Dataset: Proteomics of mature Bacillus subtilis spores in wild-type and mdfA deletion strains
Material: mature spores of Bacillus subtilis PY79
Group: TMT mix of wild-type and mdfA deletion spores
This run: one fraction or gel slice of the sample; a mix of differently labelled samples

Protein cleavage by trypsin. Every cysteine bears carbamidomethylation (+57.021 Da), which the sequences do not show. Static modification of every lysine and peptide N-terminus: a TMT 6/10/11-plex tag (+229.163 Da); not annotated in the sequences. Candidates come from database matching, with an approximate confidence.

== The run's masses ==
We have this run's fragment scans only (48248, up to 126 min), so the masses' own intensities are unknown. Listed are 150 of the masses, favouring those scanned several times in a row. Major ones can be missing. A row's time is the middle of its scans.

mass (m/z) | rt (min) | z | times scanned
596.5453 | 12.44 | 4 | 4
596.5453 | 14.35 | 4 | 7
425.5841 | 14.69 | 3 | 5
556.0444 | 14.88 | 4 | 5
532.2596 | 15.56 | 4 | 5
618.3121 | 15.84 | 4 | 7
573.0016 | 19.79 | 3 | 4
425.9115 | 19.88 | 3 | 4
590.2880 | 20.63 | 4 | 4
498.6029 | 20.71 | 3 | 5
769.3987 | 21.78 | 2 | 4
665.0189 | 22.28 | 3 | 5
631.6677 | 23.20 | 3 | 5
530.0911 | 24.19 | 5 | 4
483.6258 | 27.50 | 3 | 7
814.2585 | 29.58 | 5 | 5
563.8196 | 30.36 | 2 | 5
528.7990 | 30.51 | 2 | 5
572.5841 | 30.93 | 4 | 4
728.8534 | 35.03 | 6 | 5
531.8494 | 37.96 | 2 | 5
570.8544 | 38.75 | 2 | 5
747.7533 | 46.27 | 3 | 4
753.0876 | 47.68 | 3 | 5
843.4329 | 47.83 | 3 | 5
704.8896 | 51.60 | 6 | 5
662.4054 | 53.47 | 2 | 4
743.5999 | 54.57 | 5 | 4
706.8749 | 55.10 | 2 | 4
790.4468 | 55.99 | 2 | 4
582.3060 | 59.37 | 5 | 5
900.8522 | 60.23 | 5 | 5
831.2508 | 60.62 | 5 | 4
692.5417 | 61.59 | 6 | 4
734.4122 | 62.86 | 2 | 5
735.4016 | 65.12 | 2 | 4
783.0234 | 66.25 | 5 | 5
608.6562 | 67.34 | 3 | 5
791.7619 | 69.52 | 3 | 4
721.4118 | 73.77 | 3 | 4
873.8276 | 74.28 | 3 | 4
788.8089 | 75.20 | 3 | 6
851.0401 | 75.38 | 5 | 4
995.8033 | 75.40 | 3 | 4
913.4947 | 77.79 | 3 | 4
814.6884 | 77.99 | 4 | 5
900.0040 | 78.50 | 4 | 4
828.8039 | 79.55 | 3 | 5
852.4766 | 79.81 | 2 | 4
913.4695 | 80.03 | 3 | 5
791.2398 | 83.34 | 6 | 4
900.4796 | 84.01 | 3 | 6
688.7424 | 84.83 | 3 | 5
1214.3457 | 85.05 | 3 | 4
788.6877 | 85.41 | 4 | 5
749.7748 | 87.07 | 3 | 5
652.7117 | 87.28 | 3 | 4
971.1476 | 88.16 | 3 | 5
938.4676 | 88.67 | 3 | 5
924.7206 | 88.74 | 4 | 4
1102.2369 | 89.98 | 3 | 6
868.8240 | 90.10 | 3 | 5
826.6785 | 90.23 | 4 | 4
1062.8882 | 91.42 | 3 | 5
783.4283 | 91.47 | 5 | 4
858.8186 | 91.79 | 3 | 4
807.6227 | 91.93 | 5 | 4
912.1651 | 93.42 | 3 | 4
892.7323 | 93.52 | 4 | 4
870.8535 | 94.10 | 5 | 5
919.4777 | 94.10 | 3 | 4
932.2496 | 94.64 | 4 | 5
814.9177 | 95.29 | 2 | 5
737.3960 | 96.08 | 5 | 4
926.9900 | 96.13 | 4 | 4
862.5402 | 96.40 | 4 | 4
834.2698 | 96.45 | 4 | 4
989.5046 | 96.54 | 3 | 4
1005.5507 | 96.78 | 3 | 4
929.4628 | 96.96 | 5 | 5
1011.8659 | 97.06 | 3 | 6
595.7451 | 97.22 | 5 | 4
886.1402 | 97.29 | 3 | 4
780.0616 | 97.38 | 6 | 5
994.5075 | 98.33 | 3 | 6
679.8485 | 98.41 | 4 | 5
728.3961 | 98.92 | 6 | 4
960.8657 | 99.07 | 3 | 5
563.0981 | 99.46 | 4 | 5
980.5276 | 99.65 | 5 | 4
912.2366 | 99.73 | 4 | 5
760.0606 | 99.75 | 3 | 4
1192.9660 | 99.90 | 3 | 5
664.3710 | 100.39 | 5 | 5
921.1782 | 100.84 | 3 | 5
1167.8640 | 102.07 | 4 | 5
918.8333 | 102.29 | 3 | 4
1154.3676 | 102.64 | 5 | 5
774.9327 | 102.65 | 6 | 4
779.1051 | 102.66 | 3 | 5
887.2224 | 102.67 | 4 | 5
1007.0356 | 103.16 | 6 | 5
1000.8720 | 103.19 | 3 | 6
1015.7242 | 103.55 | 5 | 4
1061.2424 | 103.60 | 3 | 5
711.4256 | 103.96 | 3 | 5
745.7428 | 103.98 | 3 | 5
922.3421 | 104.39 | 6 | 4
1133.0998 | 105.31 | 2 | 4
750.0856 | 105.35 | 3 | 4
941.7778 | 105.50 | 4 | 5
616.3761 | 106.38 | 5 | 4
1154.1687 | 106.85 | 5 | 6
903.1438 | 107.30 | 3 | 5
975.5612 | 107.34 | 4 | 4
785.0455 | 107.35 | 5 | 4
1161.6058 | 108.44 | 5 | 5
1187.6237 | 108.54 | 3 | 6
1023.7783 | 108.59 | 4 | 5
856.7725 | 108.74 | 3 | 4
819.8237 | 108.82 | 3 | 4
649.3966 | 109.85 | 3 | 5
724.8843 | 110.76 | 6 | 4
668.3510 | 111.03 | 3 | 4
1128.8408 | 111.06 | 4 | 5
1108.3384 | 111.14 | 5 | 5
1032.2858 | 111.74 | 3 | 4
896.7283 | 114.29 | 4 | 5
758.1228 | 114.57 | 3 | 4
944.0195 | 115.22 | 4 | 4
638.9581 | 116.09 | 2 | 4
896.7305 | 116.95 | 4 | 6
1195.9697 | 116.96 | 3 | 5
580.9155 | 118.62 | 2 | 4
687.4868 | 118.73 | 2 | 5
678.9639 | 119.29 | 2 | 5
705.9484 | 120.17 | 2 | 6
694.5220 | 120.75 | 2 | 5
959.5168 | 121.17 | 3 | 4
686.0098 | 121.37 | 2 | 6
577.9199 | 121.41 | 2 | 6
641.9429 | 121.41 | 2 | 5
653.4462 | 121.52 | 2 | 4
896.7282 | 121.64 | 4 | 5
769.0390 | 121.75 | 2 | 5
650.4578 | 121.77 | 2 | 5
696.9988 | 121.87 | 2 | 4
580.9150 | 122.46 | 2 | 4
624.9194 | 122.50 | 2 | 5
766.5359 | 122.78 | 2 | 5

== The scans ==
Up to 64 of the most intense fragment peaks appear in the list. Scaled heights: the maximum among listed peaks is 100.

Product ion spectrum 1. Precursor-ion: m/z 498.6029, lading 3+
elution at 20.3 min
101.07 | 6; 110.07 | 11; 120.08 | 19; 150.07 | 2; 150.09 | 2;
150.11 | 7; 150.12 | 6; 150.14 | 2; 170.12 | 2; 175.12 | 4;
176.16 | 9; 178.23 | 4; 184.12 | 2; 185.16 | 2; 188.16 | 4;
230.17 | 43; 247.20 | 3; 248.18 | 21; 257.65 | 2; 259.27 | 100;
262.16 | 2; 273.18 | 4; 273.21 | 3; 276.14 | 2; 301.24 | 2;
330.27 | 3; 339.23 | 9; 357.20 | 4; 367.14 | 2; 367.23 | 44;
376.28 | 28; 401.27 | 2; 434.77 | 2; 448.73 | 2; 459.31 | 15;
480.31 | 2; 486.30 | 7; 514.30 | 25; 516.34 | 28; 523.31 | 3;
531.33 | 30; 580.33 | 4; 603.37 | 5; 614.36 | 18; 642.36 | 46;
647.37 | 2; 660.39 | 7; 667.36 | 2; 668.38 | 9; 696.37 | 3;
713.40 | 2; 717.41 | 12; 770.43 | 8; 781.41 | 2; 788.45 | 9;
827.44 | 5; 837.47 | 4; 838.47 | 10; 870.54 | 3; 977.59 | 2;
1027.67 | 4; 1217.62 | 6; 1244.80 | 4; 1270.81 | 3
Peak identities: immonium Q at 101.07, immonium H at 110.07, immonium F at 120.08, b(1)^2 at 184.12, tag ion at 230.17, b(2)^2 at 257.65, y(2)^2 at 262.16, a(1) at 339.23, b(4)^2 at 357.20, b(1) at 367.23, y(1) at 376.28, b(7)-18^2 at 448.73, y(2)-64 at 459.31, a(2) at 486.30, b(2) at 514.30, y(3)-64 at 516.34, y(2) at 523.31, y(3) at 580.33, y(4)-64 at 603.37, a(3) at 614.36, b(3) at 642.36, y(5)-64 at 660.39, y(4) at 667.36, b(4)-17 at 696.37, b(4) at 713.40, y(6)-64 at 717.41, y(6) at 781.41, y(7)-64 at 788.45, b(6) at 827.44
Best match: HFQAGGSGM[Oxidation]K
Estimated probability: 99%
From: Thiol-disulfide oxidoreductase YkuV (ykuV, O31699)

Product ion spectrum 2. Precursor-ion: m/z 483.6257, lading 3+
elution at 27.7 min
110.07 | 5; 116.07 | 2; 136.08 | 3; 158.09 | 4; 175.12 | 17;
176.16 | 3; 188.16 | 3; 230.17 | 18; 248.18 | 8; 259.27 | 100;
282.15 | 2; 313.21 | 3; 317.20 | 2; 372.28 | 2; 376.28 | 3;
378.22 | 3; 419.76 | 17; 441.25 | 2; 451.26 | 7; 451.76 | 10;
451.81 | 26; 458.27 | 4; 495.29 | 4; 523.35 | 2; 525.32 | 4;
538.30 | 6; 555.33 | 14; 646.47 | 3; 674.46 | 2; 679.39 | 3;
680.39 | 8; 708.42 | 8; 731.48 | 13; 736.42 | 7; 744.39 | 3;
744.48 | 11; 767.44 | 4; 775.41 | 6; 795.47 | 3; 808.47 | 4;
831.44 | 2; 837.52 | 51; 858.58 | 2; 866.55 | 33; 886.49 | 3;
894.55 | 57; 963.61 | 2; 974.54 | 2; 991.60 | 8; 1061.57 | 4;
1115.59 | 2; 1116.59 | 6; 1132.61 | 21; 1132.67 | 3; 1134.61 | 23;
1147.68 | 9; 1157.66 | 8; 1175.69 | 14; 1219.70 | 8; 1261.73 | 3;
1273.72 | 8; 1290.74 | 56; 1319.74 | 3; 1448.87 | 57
Peak identities: immonium Y at 136.08, y(1)-17 at 158.09, y(1) at 175.12, tag ion at 230.17, int PPS at 282.15, b(1) at 317.20, y(4)-17 at 441.25, y(4) at 458.27, y(5)-17 at 538.30, y(5) at 555.33, a(2) at 646.47, b(2) at 674.46, b(3) at 731.48, y(7) at 775.41, a(4) at 866.55, b(4) at 894.55, a(5) at 963.61, b(5) at 991.60, y(8) at 1132.67, a(7) at 1147.68, b(7) at 1175.69, precursor at 1448.87
Best match: SKGYPPSVR
Estimated probability: 99%
From: LexA repressor (lexA, P31080)

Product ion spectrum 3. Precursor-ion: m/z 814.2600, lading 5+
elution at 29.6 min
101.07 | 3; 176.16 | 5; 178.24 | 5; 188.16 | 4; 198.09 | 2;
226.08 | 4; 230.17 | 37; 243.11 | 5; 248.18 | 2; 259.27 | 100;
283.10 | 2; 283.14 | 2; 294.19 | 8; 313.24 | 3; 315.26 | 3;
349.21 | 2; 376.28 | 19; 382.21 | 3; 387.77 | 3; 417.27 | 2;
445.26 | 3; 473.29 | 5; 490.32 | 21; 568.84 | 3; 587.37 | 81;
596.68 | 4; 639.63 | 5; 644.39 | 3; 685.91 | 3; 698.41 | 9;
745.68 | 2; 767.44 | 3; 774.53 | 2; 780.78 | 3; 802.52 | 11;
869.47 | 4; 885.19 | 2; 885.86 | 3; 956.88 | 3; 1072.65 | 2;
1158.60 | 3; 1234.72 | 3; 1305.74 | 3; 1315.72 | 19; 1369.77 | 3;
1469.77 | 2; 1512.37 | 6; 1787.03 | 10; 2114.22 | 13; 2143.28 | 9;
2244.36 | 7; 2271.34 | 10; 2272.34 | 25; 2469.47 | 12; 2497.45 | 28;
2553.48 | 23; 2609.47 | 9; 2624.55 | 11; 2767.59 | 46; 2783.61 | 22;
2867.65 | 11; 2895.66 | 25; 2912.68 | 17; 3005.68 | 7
Peak identities: immonium Q at 101.07, tag ion at 230.17, int NQ at 243.11, int PQG at 283.14, y(3)^2 at 294.19, y(1) at 376.28, int PQGV at 382.21, a(2) at 417.27, b(2) at 445.26, y(2)-17 at 473.29, y(2) at 490.32, y(3) at 587.37, y(4)-17 at 698.41, a(3) at 774.53, b(3) at 802.52, y(6)-17 at 869.47, b(16)^3 at 885.19, b(11)^2 at 1072.65, b(8) at 1315.72, b(19)^2 at 1512.37, b(10) at 1787.03, a(12) at 2244.36, b(12) at 2272.34, a(14) at 2469.47, b(14) at 2497.45, b(17) at 2767.59, a(18) at 2867.65, b(18) at 2895.66, b(19)-18 at 3005.68
Best match: SQKPAETN[Deamidated]KNKQPQGVNQQSAGNQPNK
Estimated probability: 75%
Lower-ranked matches: SQKPAETNKN[Deamidated]KQPQGVNQQSAGNQPNK (20%)
The doubt is over which residue is modified.
From: Translation initiation factor IF-2 (infB, P17889)

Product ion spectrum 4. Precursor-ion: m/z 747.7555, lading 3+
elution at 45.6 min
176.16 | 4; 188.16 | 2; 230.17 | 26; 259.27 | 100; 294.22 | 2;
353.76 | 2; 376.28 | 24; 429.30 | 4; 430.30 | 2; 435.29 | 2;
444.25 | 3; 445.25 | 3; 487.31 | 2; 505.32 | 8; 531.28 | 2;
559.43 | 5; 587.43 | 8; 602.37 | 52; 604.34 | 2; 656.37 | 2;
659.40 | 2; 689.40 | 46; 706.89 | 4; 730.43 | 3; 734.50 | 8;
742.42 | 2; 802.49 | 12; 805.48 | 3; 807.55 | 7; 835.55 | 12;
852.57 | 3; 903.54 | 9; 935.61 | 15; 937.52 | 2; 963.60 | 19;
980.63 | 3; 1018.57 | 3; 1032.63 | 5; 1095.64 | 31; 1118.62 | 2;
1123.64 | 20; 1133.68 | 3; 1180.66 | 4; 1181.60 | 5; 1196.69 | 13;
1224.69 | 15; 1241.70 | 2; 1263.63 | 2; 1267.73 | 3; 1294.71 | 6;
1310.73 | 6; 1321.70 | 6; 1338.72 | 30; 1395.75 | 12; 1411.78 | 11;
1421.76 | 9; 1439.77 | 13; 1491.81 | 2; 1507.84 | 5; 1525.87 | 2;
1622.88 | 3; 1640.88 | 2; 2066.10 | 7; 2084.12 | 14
Peak identities: tag ion at 230.17, b(1)^2 at 294.22, y(1) at 376.28, y(2)-18 at 487.31, y(2) at 505.32, a(1) at 559.43, b(1) at 587.43, y(3) at 602.37, y(4) at 689.40, b(2) at 734.50, y(5) at 802.49, a(3) at 807.55, b(3) at 835.55, y(6) at 903.54, a(4) at 935.61, b(4) at 963.60, a(5) at 1095.64, y(8) at 1118.62, b(5) at 1123.64, a(6) at 1196.69, b(6) at 1224.69, a(7) at 1310.73, b(7)-17 at 1321.70, b(7) at 1338.72, a(8) at 1411.78, b(8)-18 at 1421.76, b(8) at 1439.77, b(10)-17 at 1622.88
Best match: KFTQCTNTISPEK
Estimated probability: 99%
From: Spore coat protein E (cotE, P14016)

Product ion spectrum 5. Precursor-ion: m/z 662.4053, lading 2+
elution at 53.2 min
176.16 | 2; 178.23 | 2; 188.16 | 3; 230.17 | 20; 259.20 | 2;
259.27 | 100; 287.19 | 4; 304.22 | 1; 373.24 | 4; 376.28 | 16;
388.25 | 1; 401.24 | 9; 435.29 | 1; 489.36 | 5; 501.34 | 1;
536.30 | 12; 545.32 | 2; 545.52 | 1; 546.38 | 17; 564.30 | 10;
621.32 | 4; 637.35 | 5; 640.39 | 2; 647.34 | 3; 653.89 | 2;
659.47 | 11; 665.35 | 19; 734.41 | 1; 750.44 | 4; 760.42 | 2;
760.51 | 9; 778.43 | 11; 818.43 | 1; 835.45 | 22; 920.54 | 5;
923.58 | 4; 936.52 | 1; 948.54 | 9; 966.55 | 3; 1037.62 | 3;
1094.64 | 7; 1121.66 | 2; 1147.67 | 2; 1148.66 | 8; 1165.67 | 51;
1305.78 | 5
Peak identities: tag ion at 230.17, a(1) at 259.20, b(1) at 287.19, a(2) at 373.24, y(1) at 376.28, b(2) at 401.24, y(2) at 489.36, a(3) at 536.30, y(3) at 546.38, b(3) at 564.30, a(4) at 637.35, b(4)-18 at 647.34, precursor-17^2 at 653.89, y(4) at 659.47, b(4) at 665.35, a(5) at 750.44, b(5)-18 at 760.42, y(5) at 760.51, b(5) at 778.43, b(6)-17 at 818.43, b(6) at 835.45, a(7) at 920.54, y(6) at 923.58, b(7) at 948.54, y(7) at 1037.62
Best match: GNYTLGIK
Estimated probability: 99%
From: Large ribosomal subunit protein uL5 (rplE, P12877)

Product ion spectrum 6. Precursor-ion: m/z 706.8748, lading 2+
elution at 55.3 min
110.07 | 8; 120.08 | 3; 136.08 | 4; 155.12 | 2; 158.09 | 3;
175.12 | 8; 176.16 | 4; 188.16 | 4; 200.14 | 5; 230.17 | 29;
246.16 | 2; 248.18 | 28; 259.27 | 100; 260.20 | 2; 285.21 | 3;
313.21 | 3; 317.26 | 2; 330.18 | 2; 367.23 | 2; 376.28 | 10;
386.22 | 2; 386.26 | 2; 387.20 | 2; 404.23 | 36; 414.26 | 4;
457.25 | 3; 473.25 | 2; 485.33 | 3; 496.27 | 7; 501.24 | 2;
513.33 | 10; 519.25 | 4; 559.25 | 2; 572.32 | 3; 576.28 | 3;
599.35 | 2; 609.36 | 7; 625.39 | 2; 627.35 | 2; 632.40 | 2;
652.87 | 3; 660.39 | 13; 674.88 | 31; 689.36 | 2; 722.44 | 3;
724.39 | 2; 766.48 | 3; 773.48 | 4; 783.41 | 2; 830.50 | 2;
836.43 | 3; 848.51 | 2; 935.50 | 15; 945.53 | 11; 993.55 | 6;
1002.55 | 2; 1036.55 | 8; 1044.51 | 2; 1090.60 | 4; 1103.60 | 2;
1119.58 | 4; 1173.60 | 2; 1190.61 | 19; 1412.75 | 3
Peak identities: immonium F at 120.08, y(1)-17 at 158.09, y(1) at 175.12, tag ion at 230.17, y(2) at 246.16, y(3)-17 at 330.18, y(4)-18 at 386.22, y(4)-17 at 387.20, y(4) at 404.23, b(2)-64 at 414.26, y(5)-18 at 501.24, b(3)-64 at 513.33, y(5) at 519.25, y(6)-17 at 559.25, y(6) at 576.28, b(4)-64 at 660.39, precursor-64^2 at 674.88, y(7) at 689.36, b(4) at 724.39, b(5)-64 at 773.48, b(6)-64 at 830.50, y(8) at 836.43, y(9) at 935.50, b(7)-64 at 945.53, b(8)-64 at 1002.55, y(10) at 1036.55, b(9)-64 at 1103.60, precursor at 1412.75
Best match: M[Oxidation]TVFIGN[Deamidated]GTAR
Estimated probability: 99%
From: Oxalate decarboxylase OxdD (oxdD, O34767)

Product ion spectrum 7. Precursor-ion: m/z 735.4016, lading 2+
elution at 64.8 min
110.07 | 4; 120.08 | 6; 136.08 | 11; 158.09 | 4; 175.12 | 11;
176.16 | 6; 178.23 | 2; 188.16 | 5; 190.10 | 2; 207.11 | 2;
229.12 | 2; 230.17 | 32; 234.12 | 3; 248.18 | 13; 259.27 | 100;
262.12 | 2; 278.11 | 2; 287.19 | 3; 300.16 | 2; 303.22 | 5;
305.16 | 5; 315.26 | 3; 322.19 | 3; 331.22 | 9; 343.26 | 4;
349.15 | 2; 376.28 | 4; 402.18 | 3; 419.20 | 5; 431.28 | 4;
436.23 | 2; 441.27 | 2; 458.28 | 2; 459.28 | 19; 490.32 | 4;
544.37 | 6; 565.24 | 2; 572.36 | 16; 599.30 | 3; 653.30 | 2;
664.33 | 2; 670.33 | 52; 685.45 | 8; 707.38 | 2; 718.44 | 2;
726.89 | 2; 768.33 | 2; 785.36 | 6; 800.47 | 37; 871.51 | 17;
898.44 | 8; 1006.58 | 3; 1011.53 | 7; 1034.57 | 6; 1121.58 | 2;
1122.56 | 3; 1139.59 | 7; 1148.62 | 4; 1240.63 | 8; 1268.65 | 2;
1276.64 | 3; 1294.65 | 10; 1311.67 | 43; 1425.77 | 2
Peak identities: immonium F at 120.08, immonium Y at 136.08, y(1)-17 at 158.09, y(1) at 175.12, int LD at 229.12, tag ion at 230.17, int NF-28 at 234.12, int NF at 262.12, int YN at 278.11, int LDA at 300.16, a(1) at 303.22, y(2)-17 at 305.16, y(2) at 322.19, b(1) at 331.22, int AYN at 349.15, y(3)-17 at 419.20, a(2) at 431.28, y(3) at 436.23, b(2)-18 at 441.27, b(2) at 459.28, a(3) at 544.37, b(3) at 572.36, y(4) at 599.30, y(5)-17 at 653.30, y(5) at 670.33, b(4) at 685.45, precursor-17^2 at 726.89, y(6)-17 at 768.33, y(6) at 785.36, b(5) at 800.47, b(6) at 871.51, y(7) at 898.44, a(7) at 1006.58, y(8) at 1011.53, b(7) at 1034.57, y(9)-18 at 1121.58, y(9)-17 at 1122.56, y(9) at 1139.59, b(8) at 1148.62
Best match: TQILDAYNFR
Estimated probability: 99%
From: Putative NAD(P)H nitroreductase YfkO (yfkO, O34475)

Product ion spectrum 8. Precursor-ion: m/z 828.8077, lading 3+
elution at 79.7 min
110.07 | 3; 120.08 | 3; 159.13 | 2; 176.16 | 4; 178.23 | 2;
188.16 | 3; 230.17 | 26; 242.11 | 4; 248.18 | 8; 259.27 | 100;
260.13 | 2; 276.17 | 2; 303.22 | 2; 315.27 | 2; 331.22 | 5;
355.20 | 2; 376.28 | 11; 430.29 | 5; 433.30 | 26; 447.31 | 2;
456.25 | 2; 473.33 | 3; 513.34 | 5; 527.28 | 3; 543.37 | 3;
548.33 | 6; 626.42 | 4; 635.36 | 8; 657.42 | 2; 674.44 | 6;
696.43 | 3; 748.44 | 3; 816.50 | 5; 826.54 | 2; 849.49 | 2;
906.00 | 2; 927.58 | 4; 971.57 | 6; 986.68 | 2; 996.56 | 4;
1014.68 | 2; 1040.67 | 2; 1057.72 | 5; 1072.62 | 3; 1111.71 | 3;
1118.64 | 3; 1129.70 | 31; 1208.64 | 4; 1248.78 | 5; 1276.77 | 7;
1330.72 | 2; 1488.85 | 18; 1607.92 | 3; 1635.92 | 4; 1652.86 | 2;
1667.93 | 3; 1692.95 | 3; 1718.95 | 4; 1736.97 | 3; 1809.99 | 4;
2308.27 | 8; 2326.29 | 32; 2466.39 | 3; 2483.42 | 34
Peak identities: immonium F at 120.08, tag ion at 230.17, a(1) at 303.22, b(1) at 331.22, y(1) at 376.28, b(2) at 430.29, y(2) at 433.30, b(3) at 543.37, y(3) at 548.33, y(4) at 635.36, b(4) at 657.42, y(5) at 748.44, y(6) at 849.49, a(5) at 986.68, y(7) at 996.56, b(5) at 1014.68, b(6) at 1129.70, y(9) at 1208.64, a(7) at 1248.78, b(7) at 1276.77, b(9) at 1488.85, a(10) at 1607.92, b(10) at 1635.92, b(11)-18 at 1718.95, b(11) at 1736.97, y(12)-18 at 1809.99
Best match: TVLNKDFPDFTISN[Deamidated]GK
Estimated probability: 99%
From: Uncharacterized protein YqgB (yqgB, P54485)

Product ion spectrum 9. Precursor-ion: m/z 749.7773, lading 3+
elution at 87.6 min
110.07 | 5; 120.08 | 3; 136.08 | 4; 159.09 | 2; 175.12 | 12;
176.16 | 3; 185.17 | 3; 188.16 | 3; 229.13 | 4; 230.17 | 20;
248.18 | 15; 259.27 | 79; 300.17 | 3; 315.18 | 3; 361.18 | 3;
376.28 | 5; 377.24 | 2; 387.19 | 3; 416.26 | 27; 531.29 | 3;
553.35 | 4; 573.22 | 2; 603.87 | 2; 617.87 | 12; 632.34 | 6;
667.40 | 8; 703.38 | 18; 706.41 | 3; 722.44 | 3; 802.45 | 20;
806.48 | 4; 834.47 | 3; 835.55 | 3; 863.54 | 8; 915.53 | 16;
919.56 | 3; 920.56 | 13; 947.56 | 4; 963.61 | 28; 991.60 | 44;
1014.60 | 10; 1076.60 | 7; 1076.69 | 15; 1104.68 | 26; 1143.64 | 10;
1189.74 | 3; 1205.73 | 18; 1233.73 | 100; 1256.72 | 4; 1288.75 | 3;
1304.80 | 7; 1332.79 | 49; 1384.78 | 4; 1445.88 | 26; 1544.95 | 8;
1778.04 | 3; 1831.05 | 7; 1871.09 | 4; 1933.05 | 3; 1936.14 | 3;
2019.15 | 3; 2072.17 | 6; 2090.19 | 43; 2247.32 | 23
Peak identities: immonium F at 120.08, y(1) at 175.12, y(2)-17 at 229.13, tag ion at 230.17, y(3)-17 at 300.17, b(1) at 377.24, int VATD at 387.19, y(4) at 416.26, y(5) at 531.29, y(6) at 632.34, y(7) at 703.38, y(8) at 802.45, a(3) at 835.55, b(3) at 863.54, y(9) at 915.53, b(4) at 920.56, a(5) at 963.61, b(5) at 991.60, y(10) at 1014.60, a(6) at 1076.69, b(6) at 1104.68, y(11) at 1143.64, a(7) at 1205.73, b(7) at 1233.73, y(12) at 1256.72, a(8) at 1304.80, b(8) at 1332.79, y(14) at 1384.78, b(9) at 1445.88, b(10) at 1544.95, y(16) at 1871.09, precursor at 2247.32
Best match: FKEGAIEVLVATDVAAR
Estimated probability: 99%
From: DEAD-box ATP-dependent RNA helicase CshA (cshA, P96614)

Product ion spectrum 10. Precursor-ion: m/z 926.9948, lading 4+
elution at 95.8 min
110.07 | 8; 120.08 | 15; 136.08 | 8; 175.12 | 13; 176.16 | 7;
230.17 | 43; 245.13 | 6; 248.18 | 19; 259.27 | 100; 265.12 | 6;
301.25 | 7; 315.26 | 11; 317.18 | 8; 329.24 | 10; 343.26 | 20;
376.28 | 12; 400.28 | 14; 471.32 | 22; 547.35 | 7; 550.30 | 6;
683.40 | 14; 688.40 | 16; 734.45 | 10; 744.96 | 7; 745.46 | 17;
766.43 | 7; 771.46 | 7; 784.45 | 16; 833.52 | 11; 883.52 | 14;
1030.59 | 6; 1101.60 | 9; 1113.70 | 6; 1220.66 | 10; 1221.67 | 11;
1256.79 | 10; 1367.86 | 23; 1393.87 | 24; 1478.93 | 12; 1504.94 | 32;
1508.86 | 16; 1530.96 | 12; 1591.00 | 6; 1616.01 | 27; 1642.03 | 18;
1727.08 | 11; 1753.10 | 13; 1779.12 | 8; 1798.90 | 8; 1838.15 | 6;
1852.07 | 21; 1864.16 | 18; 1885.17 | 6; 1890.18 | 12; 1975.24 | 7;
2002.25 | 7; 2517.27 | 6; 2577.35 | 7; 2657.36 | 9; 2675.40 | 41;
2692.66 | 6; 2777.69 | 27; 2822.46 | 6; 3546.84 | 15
Peak identities: immonium H at 110.07, immonium F at 120.08, y(1) at 175.12, tag ion at 230.17, a(1) at 301.25, b(1) at 329.24, b(2) at 400.28, b(3) at 471.32, b(5) at 683.40, y(6) at 688.40, b(6)-18 at 766.43, b(6) at 784.45, b(7) at 883.52, b(8) at 1030.59, y(11) at 1508.86, b(15) at 1798.90, y(21)-18 at 2657.36, y(21) at 2675.40, y(22) at 2822.46
Best match: VAAPDTVFPFSQAESVWLPNHKDVLETAR + a sodium ion in place of a proton (+21.982 Da) (site open)
Estimated probability: 40%
From: Pyruvate dehydrogenase E1 component subunit beta (pdhB, P21882), if the peptide is right

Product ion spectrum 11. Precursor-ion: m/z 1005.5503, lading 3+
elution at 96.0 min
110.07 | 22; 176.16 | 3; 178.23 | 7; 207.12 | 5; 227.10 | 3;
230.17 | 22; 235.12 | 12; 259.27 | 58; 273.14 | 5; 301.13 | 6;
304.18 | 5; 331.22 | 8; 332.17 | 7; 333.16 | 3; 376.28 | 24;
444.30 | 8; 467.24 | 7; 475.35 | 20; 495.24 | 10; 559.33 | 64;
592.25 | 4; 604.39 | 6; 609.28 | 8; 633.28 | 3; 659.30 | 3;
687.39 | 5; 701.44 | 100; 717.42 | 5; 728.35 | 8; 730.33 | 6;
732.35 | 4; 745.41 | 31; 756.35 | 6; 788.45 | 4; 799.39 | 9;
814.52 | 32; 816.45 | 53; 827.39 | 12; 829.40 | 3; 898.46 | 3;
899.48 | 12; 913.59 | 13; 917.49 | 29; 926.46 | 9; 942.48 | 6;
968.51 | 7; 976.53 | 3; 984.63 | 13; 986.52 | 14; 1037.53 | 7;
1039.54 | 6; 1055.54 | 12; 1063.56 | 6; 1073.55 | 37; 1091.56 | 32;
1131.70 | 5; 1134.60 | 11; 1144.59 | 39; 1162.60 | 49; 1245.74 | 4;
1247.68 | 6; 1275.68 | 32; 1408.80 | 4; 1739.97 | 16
Peak identities: immonium H at 110.07, int PH-28 at 207.12, int PE at 227.10, tag ion at 230.17, int PH at 235.12, int HY-28 at 273.14, int HY at 301.13, b(1) at 331.22, int PPH at 332.17, int NFA at 333.16, y(1) at 376.28, b(2) at 444.30, y(2) at 475.35, int PPHY at 495.24, b(3) at 559.33, y(3) at 604.39, int PPHYN at 609.28, int PHYNF at 659.30, y(4) at 701.44, a(4) at 717.42, int PHYNFA at 730.33, b(4) at 745.41, int PPHYNF at 756.35, a(5) at 788.45, y(5) at 814.52, b(5) at 816.45, b(6)-18 at 899.48, y(6) at 913.59, b(6) at 917.49, b(15)^2 at 942.48, y(7) at 984.63, b(7)-18 at 986.52, a(8) at 1063.56, b(8)-18 at 1073.55, b(8) at 1091.56, y(8) at 1131.70, a(9) at 1134.60, b(9)-18 at 1144.59, b(9) at 1162.60, y(9) at 1245.74, a(10) at 1247.68, b(10) at 1275.68, y(10) at 1408.80, y(13) at 1739.97
Best match: TLDWATSSAIPPHYNFAVLPEVK
Estimated probability: 99%
From: Quinol oxidase subunit 1 (qoxB, P34956)

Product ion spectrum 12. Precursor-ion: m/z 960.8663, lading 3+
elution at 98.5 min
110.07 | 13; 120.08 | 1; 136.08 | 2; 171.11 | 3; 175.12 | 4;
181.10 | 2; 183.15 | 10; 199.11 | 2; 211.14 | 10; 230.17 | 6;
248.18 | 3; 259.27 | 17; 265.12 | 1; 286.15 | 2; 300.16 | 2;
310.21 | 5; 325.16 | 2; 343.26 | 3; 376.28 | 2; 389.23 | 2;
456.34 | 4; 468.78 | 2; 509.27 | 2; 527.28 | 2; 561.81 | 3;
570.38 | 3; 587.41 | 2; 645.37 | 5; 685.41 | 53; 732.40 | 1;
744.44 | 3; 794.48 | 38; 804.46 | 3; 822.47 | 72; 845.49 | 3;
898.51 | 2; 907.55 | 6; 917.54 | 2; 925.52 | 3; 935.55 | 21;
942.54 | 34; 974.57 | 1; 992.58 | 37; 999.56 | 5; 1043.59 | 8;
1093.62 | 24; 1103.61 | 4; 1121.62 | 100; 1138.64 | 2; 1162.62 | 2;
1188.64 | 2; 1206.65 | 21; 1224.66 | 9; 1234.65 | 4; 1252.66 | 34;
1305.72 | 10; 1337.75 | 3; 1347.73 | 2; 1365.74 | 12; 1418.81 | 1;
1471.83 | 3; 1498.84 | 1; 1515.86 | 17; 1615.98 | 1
Peak identities: immonium H at 110.07, immonium Y at 136.08, int LG at 171.11, y(1) at 175.12, int TP-18 at 181.10, int LP-28 at 183.15, int TP at 199.11, int LP at 211.14, tag ion at 230.17, int YT at 265.12, y(2)-17 at 286.15, int LGE at 300.16, int PIV at 310.21, b(1) at 343.26, b(2) at 456.34, int PTVGTA at 527.28, b(3) at 570.38, y(6) at 645.37, b(4) at 685.41, y(7) at 744.44, a(5) at 794.48, b(5)-18 at 804.46, b(5) at 822.47, y(8) at 845.49, b(6)-18 at 917.54, y(9)-17 at 925.52, b(6) at 935.55, y(9) at 942.54, b(7)-18 at 974.57, b(7) at 992.58, y(10) at 1043.59, a(8) at 1093.62, b(8)-18 at 1103.61, b(8) at 1121.62, y(11)-18 at 1188.64, y(11) at 1206.65, b(21)-17^2 at 1224.66, b(9)-18 at 1234.65, b(9) at 1252.66, y(12) at 1305.72, a(10) at 1337.75, b(10)-18 at 1347.73, b(10) at 1365.74, y(13) at 1418.81, y(14)-17 at 1498.84, y(14) at 1515.86
Best match: LLNDHLGEMLPIVYTPTVGTAIQR
Estimated probability: 99%
From: NAD-dependent malic enzyme 3 (malS, O34389)

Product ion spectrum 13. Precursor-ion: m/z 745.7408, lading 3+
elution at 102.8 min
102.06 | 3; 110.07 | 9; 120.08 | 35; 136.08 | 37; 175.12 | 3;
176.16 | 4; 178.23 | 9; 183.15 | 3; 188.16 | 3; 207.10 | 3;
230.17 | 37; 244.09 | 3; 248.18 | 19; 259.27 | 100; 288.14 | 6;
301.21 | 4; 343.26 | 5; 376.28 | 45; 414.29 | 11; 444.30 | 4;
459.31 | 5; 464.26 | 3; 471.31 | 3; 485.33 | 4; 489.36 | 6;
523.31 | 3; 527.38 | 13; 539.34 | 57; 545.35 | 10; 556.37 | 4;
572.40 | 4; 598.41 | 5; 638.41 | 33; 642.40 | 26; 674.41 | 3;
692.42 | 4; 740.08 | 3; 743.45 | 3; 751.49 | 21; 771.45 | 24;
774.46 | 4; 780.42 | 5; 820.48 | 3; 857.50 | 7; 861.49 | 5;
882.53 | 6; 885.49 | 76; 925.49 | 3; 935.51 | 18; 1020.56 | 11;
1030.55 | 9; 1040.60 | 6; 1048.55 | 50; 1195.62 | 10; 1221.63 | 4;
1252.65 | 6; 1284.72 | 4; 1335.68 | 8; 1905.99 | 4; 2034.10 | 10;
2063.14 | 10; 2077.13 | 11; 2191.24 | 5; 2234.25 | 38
Peak identities: immonium E at 102.06, immonium F at 120.08, immonium Y at 136.08, tag ion at 230.17, int EN at 244.09, b(1) at 301.21, y(1) at 376.28, b(2) at 414.29, b(3) at 527.38, y(2) at 539.34, y(3) at 638.41, b(4) at 642.40, a(5) at 743.45, y(4) at 751.49, b(5) at 771.45, a(6) at 857.50, y(5) at 882.53, b(6) at 885.49, a(7) at 1020.56, b(7)-18 at 1030.55, y(7) at 1040.60, b(7) at 1048.55, b(8) at 1195.62, b(9) at 1252.65, b(10)-18 at 1335.68
Best match: ALLDENYFGTMLVYK
Estimated probability: 99%
From: Phosphate acetyltransferase (pta, P39646)

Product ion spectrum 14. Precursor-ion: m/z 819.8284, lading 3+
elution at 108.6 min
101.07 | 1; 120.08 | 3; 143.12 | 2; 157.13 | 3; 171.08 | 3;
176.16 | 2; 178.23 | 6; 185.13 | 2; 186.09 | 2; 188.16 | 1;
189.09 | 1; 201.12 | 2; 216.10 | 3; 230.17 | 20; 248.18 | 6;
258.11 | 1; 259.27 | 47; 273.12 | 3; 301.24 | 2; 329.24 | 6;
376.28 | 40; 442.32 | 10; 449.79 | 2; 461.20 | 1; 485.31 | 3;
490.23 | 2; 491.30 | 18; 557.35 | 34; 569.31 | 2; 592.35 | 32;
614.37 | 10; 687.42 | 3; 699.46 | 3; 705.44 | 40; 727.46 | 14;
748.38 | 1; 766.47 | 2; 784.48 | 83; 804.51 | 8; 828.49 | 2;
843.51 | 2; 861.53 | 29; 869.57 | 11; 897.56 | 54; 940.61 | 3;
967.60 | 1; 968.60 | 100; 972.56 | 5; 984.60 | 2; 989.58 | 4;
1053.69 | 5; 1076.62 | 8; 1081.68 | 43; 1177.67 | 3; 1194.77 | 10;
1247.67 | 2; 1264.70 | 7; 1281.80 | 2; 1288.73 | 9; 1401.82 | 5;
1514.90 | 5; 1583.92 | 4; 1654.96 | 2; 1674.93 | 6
Peak identities: immonium Q at 101.07, tag ion at 230.17, int SQG at 273.12, a(1) at 301.24, b(1) at 329.24, y(1) at 376.28, b(2) at 442.32, y(2) at 491.30, y(3) at 592.35, y(4)-18 at 687.42, y(4) at 705.44, b(6)-17 at 766.47, y(5) at 804.51, y(6)-18 at 843.51, y(6) at 861.53, y(7)-17 at 972.56, y(7) at 989.58, y(8) at 1076.62, y(9) at 1177.67, y(10)-17 at 1247.67, y(10) at 1264.70
Best match: VLNGLGIAIISTSQGVLTDK
Estimated probability: 99%
From: Small ribosomal subunit protein uS8 (rpsH, P12879)

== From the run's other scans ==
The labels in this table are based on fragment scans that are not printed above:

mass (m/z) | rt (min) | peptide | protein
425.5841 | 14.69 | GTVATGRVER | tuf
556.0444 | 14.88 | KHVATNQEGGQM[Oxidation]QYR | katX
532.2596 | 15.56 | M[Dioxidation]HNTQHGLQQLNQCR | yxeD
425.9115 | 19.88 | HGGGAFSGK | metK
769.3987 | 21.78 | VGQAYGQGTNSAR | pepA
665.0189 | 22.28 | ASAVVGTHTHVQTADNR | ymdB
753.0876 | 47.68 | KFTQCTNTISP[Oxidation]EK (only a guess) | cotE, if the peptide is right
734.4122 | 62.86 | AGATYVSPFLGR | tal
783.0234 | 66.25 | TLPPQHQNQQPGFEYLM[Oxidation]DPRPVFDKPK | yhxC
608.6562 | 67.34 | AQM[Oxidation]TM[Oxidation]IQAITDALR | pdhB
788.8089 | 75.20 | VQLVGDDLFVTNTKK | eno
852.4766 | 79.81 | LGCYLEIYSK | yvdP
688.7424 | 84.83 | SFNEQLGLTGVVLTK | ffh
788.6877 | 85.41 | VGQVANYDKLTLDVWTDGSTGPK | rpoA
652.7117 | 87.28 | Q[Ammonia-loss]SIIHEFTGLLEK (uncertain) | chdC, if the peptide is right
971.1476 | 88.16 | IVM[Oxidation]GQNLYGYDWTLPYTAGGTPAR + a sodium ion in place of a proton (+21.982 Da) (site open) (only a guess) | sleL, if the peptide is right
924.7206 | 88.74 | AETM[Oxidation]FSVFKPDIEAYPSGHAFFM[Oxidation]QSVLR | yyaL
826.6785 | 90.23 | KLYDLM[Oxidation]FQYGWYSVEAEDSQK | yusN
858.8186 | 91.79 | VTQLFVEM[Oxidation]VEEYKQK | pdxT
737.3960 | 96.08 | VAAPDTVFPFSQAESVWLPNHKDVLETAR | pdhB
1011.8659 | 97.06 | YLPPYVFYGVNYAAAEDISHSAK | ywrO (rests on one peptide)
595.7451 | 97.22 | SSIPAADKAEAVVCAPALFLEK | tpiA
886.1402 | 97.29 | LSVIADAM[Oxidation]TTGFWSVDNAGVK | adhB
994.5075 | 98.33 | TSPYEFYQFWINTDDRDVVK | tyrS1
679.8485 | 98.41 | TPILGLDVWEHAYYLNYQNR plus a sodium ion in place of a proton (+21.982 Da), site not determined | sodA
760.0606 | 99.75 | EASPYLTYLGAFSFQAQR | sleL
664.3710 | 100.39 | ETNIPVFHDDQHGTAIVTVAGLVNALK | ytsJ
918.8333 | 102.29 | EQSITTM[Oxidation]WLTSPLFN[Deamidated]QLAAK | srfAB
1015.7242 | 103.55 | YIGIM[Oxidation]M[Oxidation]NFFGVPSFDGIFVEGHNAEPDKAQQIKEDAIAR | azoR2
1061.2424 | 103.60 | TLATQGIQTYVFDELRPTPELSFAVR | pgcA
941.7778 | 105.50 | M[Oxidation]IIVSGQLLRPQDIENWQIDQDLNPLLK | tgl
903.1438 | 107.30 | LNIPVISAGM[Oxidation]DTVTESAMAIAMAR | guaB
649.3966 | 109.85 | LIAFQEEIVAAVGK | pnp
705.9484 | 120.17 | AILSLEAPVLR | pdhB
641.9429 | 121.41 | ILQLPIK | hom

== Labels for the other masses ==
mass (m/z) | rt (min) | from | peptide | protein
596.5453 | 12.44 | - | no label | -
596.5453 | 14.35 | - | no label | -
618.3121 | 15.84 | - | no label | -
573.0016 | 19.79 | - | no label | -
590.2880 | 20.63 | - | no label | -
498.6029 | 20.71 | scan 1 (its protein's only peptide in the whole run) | HFQAGGSGM[Oxidation]K | ykuV (rests on one peptide)
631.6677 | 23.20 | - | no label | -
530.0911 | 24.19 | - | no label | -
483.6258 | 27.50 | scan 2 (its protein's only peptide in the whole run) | SKGYPPSVR | lexA (rests on one peptide)
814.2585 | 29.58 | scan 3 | SQKPAETN[Deamidated]KNKQPQGVNQQSAGNQPNK (site uncertain) | infB
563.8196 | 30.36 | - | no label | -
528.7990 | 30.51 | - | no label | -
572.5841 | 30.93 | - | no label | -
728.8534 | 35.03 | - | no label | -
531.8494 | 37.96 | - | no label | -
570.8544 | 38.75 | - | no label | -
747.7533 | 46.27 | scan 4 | KFTQCTNTISPEK | cotE
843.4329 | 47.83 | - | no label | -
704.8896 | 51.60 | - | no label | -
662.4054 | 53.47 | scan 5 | GNYTLGIK | rplE
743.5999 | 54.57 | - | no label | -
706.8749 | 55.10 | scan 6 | M[Oxidation]TVFIGN[Deamidated]GTAR | oxdD
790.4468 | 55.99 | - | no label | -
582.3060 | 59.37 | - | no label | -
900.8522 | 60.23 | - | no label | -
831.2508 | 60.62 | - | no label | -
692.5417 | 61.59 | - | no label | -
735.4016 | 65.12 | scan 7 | TQILDAYNFR | yfkO
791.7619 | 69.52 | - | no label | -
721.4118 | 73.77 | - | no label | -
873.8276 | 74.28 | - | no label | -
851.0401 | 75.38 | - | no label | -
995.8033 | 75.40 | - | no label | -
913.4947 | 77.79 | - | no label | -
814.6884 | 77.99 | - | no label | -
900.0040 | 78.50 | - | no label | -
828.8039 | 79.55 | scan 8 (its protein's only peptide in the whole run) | TVLNKDFPDFTISN[Deamidated]GK | yqgB (rests on one peptide)
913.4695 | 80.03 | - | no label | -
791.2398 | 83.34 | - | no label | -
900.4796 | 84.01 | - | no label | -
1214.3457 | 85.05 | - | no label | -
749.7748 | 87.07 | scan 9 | FKEGAIEVLVATDVAAR | cshA
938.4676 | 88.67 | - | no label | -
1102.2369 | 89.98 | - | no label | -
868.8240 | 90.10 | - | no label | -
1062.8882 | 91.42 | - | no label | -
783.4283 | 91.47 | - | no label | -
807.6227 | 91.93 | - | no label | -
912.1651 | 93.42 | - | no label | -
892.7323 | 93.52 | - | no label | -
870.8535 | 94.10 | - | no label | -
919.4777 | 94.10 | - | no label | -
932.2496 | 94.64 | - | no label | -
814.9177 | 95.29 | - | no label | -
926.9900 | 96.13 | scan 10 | VAAPDTVFPFSQAESVWLPNHKDVLETAR and a sodium ion in place of a proton (+21.982 Da), position not fixed by the fragments (only a guess) | pdhB, if the peptide is right
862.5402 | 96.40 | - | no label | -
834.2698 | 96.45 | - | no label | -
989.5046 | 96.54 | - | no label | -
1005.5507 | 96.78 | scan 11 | TLDWATSSAIPPHYNFAVLPEVK | qoxB
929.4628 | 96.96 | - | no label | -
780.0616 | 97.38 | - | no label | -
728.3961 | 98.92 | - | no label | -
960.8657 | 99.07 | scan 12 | LLNDHLGEMLPIVYTPTVGTAIQR | malS
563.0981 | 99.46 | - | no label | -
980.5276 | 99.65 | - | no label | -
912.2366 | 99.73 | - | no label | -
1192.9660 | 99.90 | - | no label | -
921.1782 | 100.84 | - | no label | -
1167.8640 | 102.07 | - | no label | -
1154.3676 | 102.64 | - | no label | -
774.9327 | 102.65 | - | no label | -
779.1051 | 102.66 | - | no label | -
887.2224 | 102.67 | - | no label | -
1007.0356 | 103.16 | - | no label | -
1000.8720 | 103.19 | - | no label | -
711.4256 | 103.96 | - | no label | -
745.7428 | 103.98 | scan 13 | ALLDENYFGTMLVYK | pta
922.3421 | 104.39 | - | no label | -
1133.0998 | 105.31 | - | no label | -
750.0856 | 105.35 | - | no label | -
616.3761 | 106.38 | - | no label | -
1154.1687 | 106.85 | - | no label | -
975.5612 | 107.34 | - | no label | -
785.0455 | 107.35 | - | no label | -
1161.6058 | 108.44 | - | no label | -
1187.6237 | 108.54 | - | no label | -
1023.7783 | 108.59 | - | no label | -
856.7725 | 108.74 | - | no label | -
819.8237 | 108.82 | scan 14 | VLNGLGIAIISTSQGVLTDK | rpsH
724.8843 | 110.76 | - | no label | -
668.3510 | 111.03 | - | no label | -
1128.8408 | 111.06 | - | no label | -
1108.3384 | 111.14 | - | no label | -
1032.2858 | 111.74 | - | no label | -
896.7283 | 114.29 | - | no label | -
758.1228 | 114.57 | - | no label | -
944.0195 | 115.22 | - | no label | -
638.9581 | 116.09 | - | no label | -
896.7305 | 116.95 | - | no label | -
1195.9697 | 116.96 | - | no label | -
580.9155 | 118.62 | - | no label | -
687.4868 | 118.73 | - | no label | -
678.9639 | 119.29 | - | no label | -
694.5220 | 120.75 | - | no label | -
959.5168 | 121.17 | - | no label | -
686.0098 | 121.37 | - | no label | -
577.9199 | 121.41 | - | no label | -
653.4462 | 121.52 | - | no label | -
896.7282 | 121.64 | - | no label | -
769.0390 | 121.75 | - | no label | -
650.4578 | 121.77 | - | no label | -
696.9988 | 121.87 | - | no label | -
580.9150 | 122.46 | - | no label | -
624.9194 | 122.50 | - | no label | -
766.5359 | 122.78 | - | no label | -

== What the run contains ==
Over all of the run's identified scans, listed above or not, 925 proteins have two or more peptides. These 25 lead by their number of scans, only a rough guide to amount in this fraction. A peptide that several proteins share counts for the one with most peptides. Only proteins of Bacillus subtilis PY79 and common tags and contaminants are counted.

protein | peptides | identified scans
Glyceraldehyde-3-phosphate dehydrogenase 1 (gapA, P09124) | 16 | 98
Pyruvate dehydrogenase E1 component subunit beta (pdhB, P21882) | 12 | 97
DEAD-box ATP-dependent RNA helicase CshA (cshA, P96614) | 25 | 90
Small, acid-soluble spore protein A (sspA, P04831) | 15 | 78
Laccase (cotA, P07788) | 27 | 77
Spore coat protein B (cotB, P07789) | 12 | 77
Surfactin synthase subunit 2 (srfAB, Q04747) | 35 | 73
Inosine-5'-monophosphate dehydrogenase (guaB, P21879) | 18 | 72
FMN-dependent NADH:quinone oxidoreductase 2 (azoR2, O32224) | 18 | 71
Elongation factor Tu (tuf, P33166) | 24 | 70
Spore coat protein E (cotE, P14016) | 16 | 69
DNA-directed RNA polymerase subunit beta' (rpoC, P37871) | 37 | 68
Chaperone protein DnaK (dnaK, P17820) | 23 | 64
Elongation factor G (fusA, P80868) | 21 | 64
Dihydrolipoyl dehydrogenase (pdhD, P21880) | 20 | 63
Pyruvate dehydrogenase E1 component subunit alpha (pdhA, P21881) | 15 | 63
Spore coat protein I (cotI, O34656) | 17 | 62
Uncharacterized FAD-linked oxidoreductase YvdP (yvdP, O06997) | 14 | 62
DNA-directed RNA polymerase subunit beta (rpoB, P37870) | 23 | 61
Enolase (eno, P37869) | 18 | 61
Cortical fragment-lytic enzyme (sleL, P37531) | 13 | 60
Pyruvate carboxylase (pyc, Q9KWU4) | 26 | 59
D-alanyl-D-alanine carboxypeptidase DacF (dacF, P38422) | 17 | 57
Putative sporulation hydrolase CotR (cotR, O06996) | 11 | 57
Spore coat protein GerQ (gerQ, P39620) | 8 | 53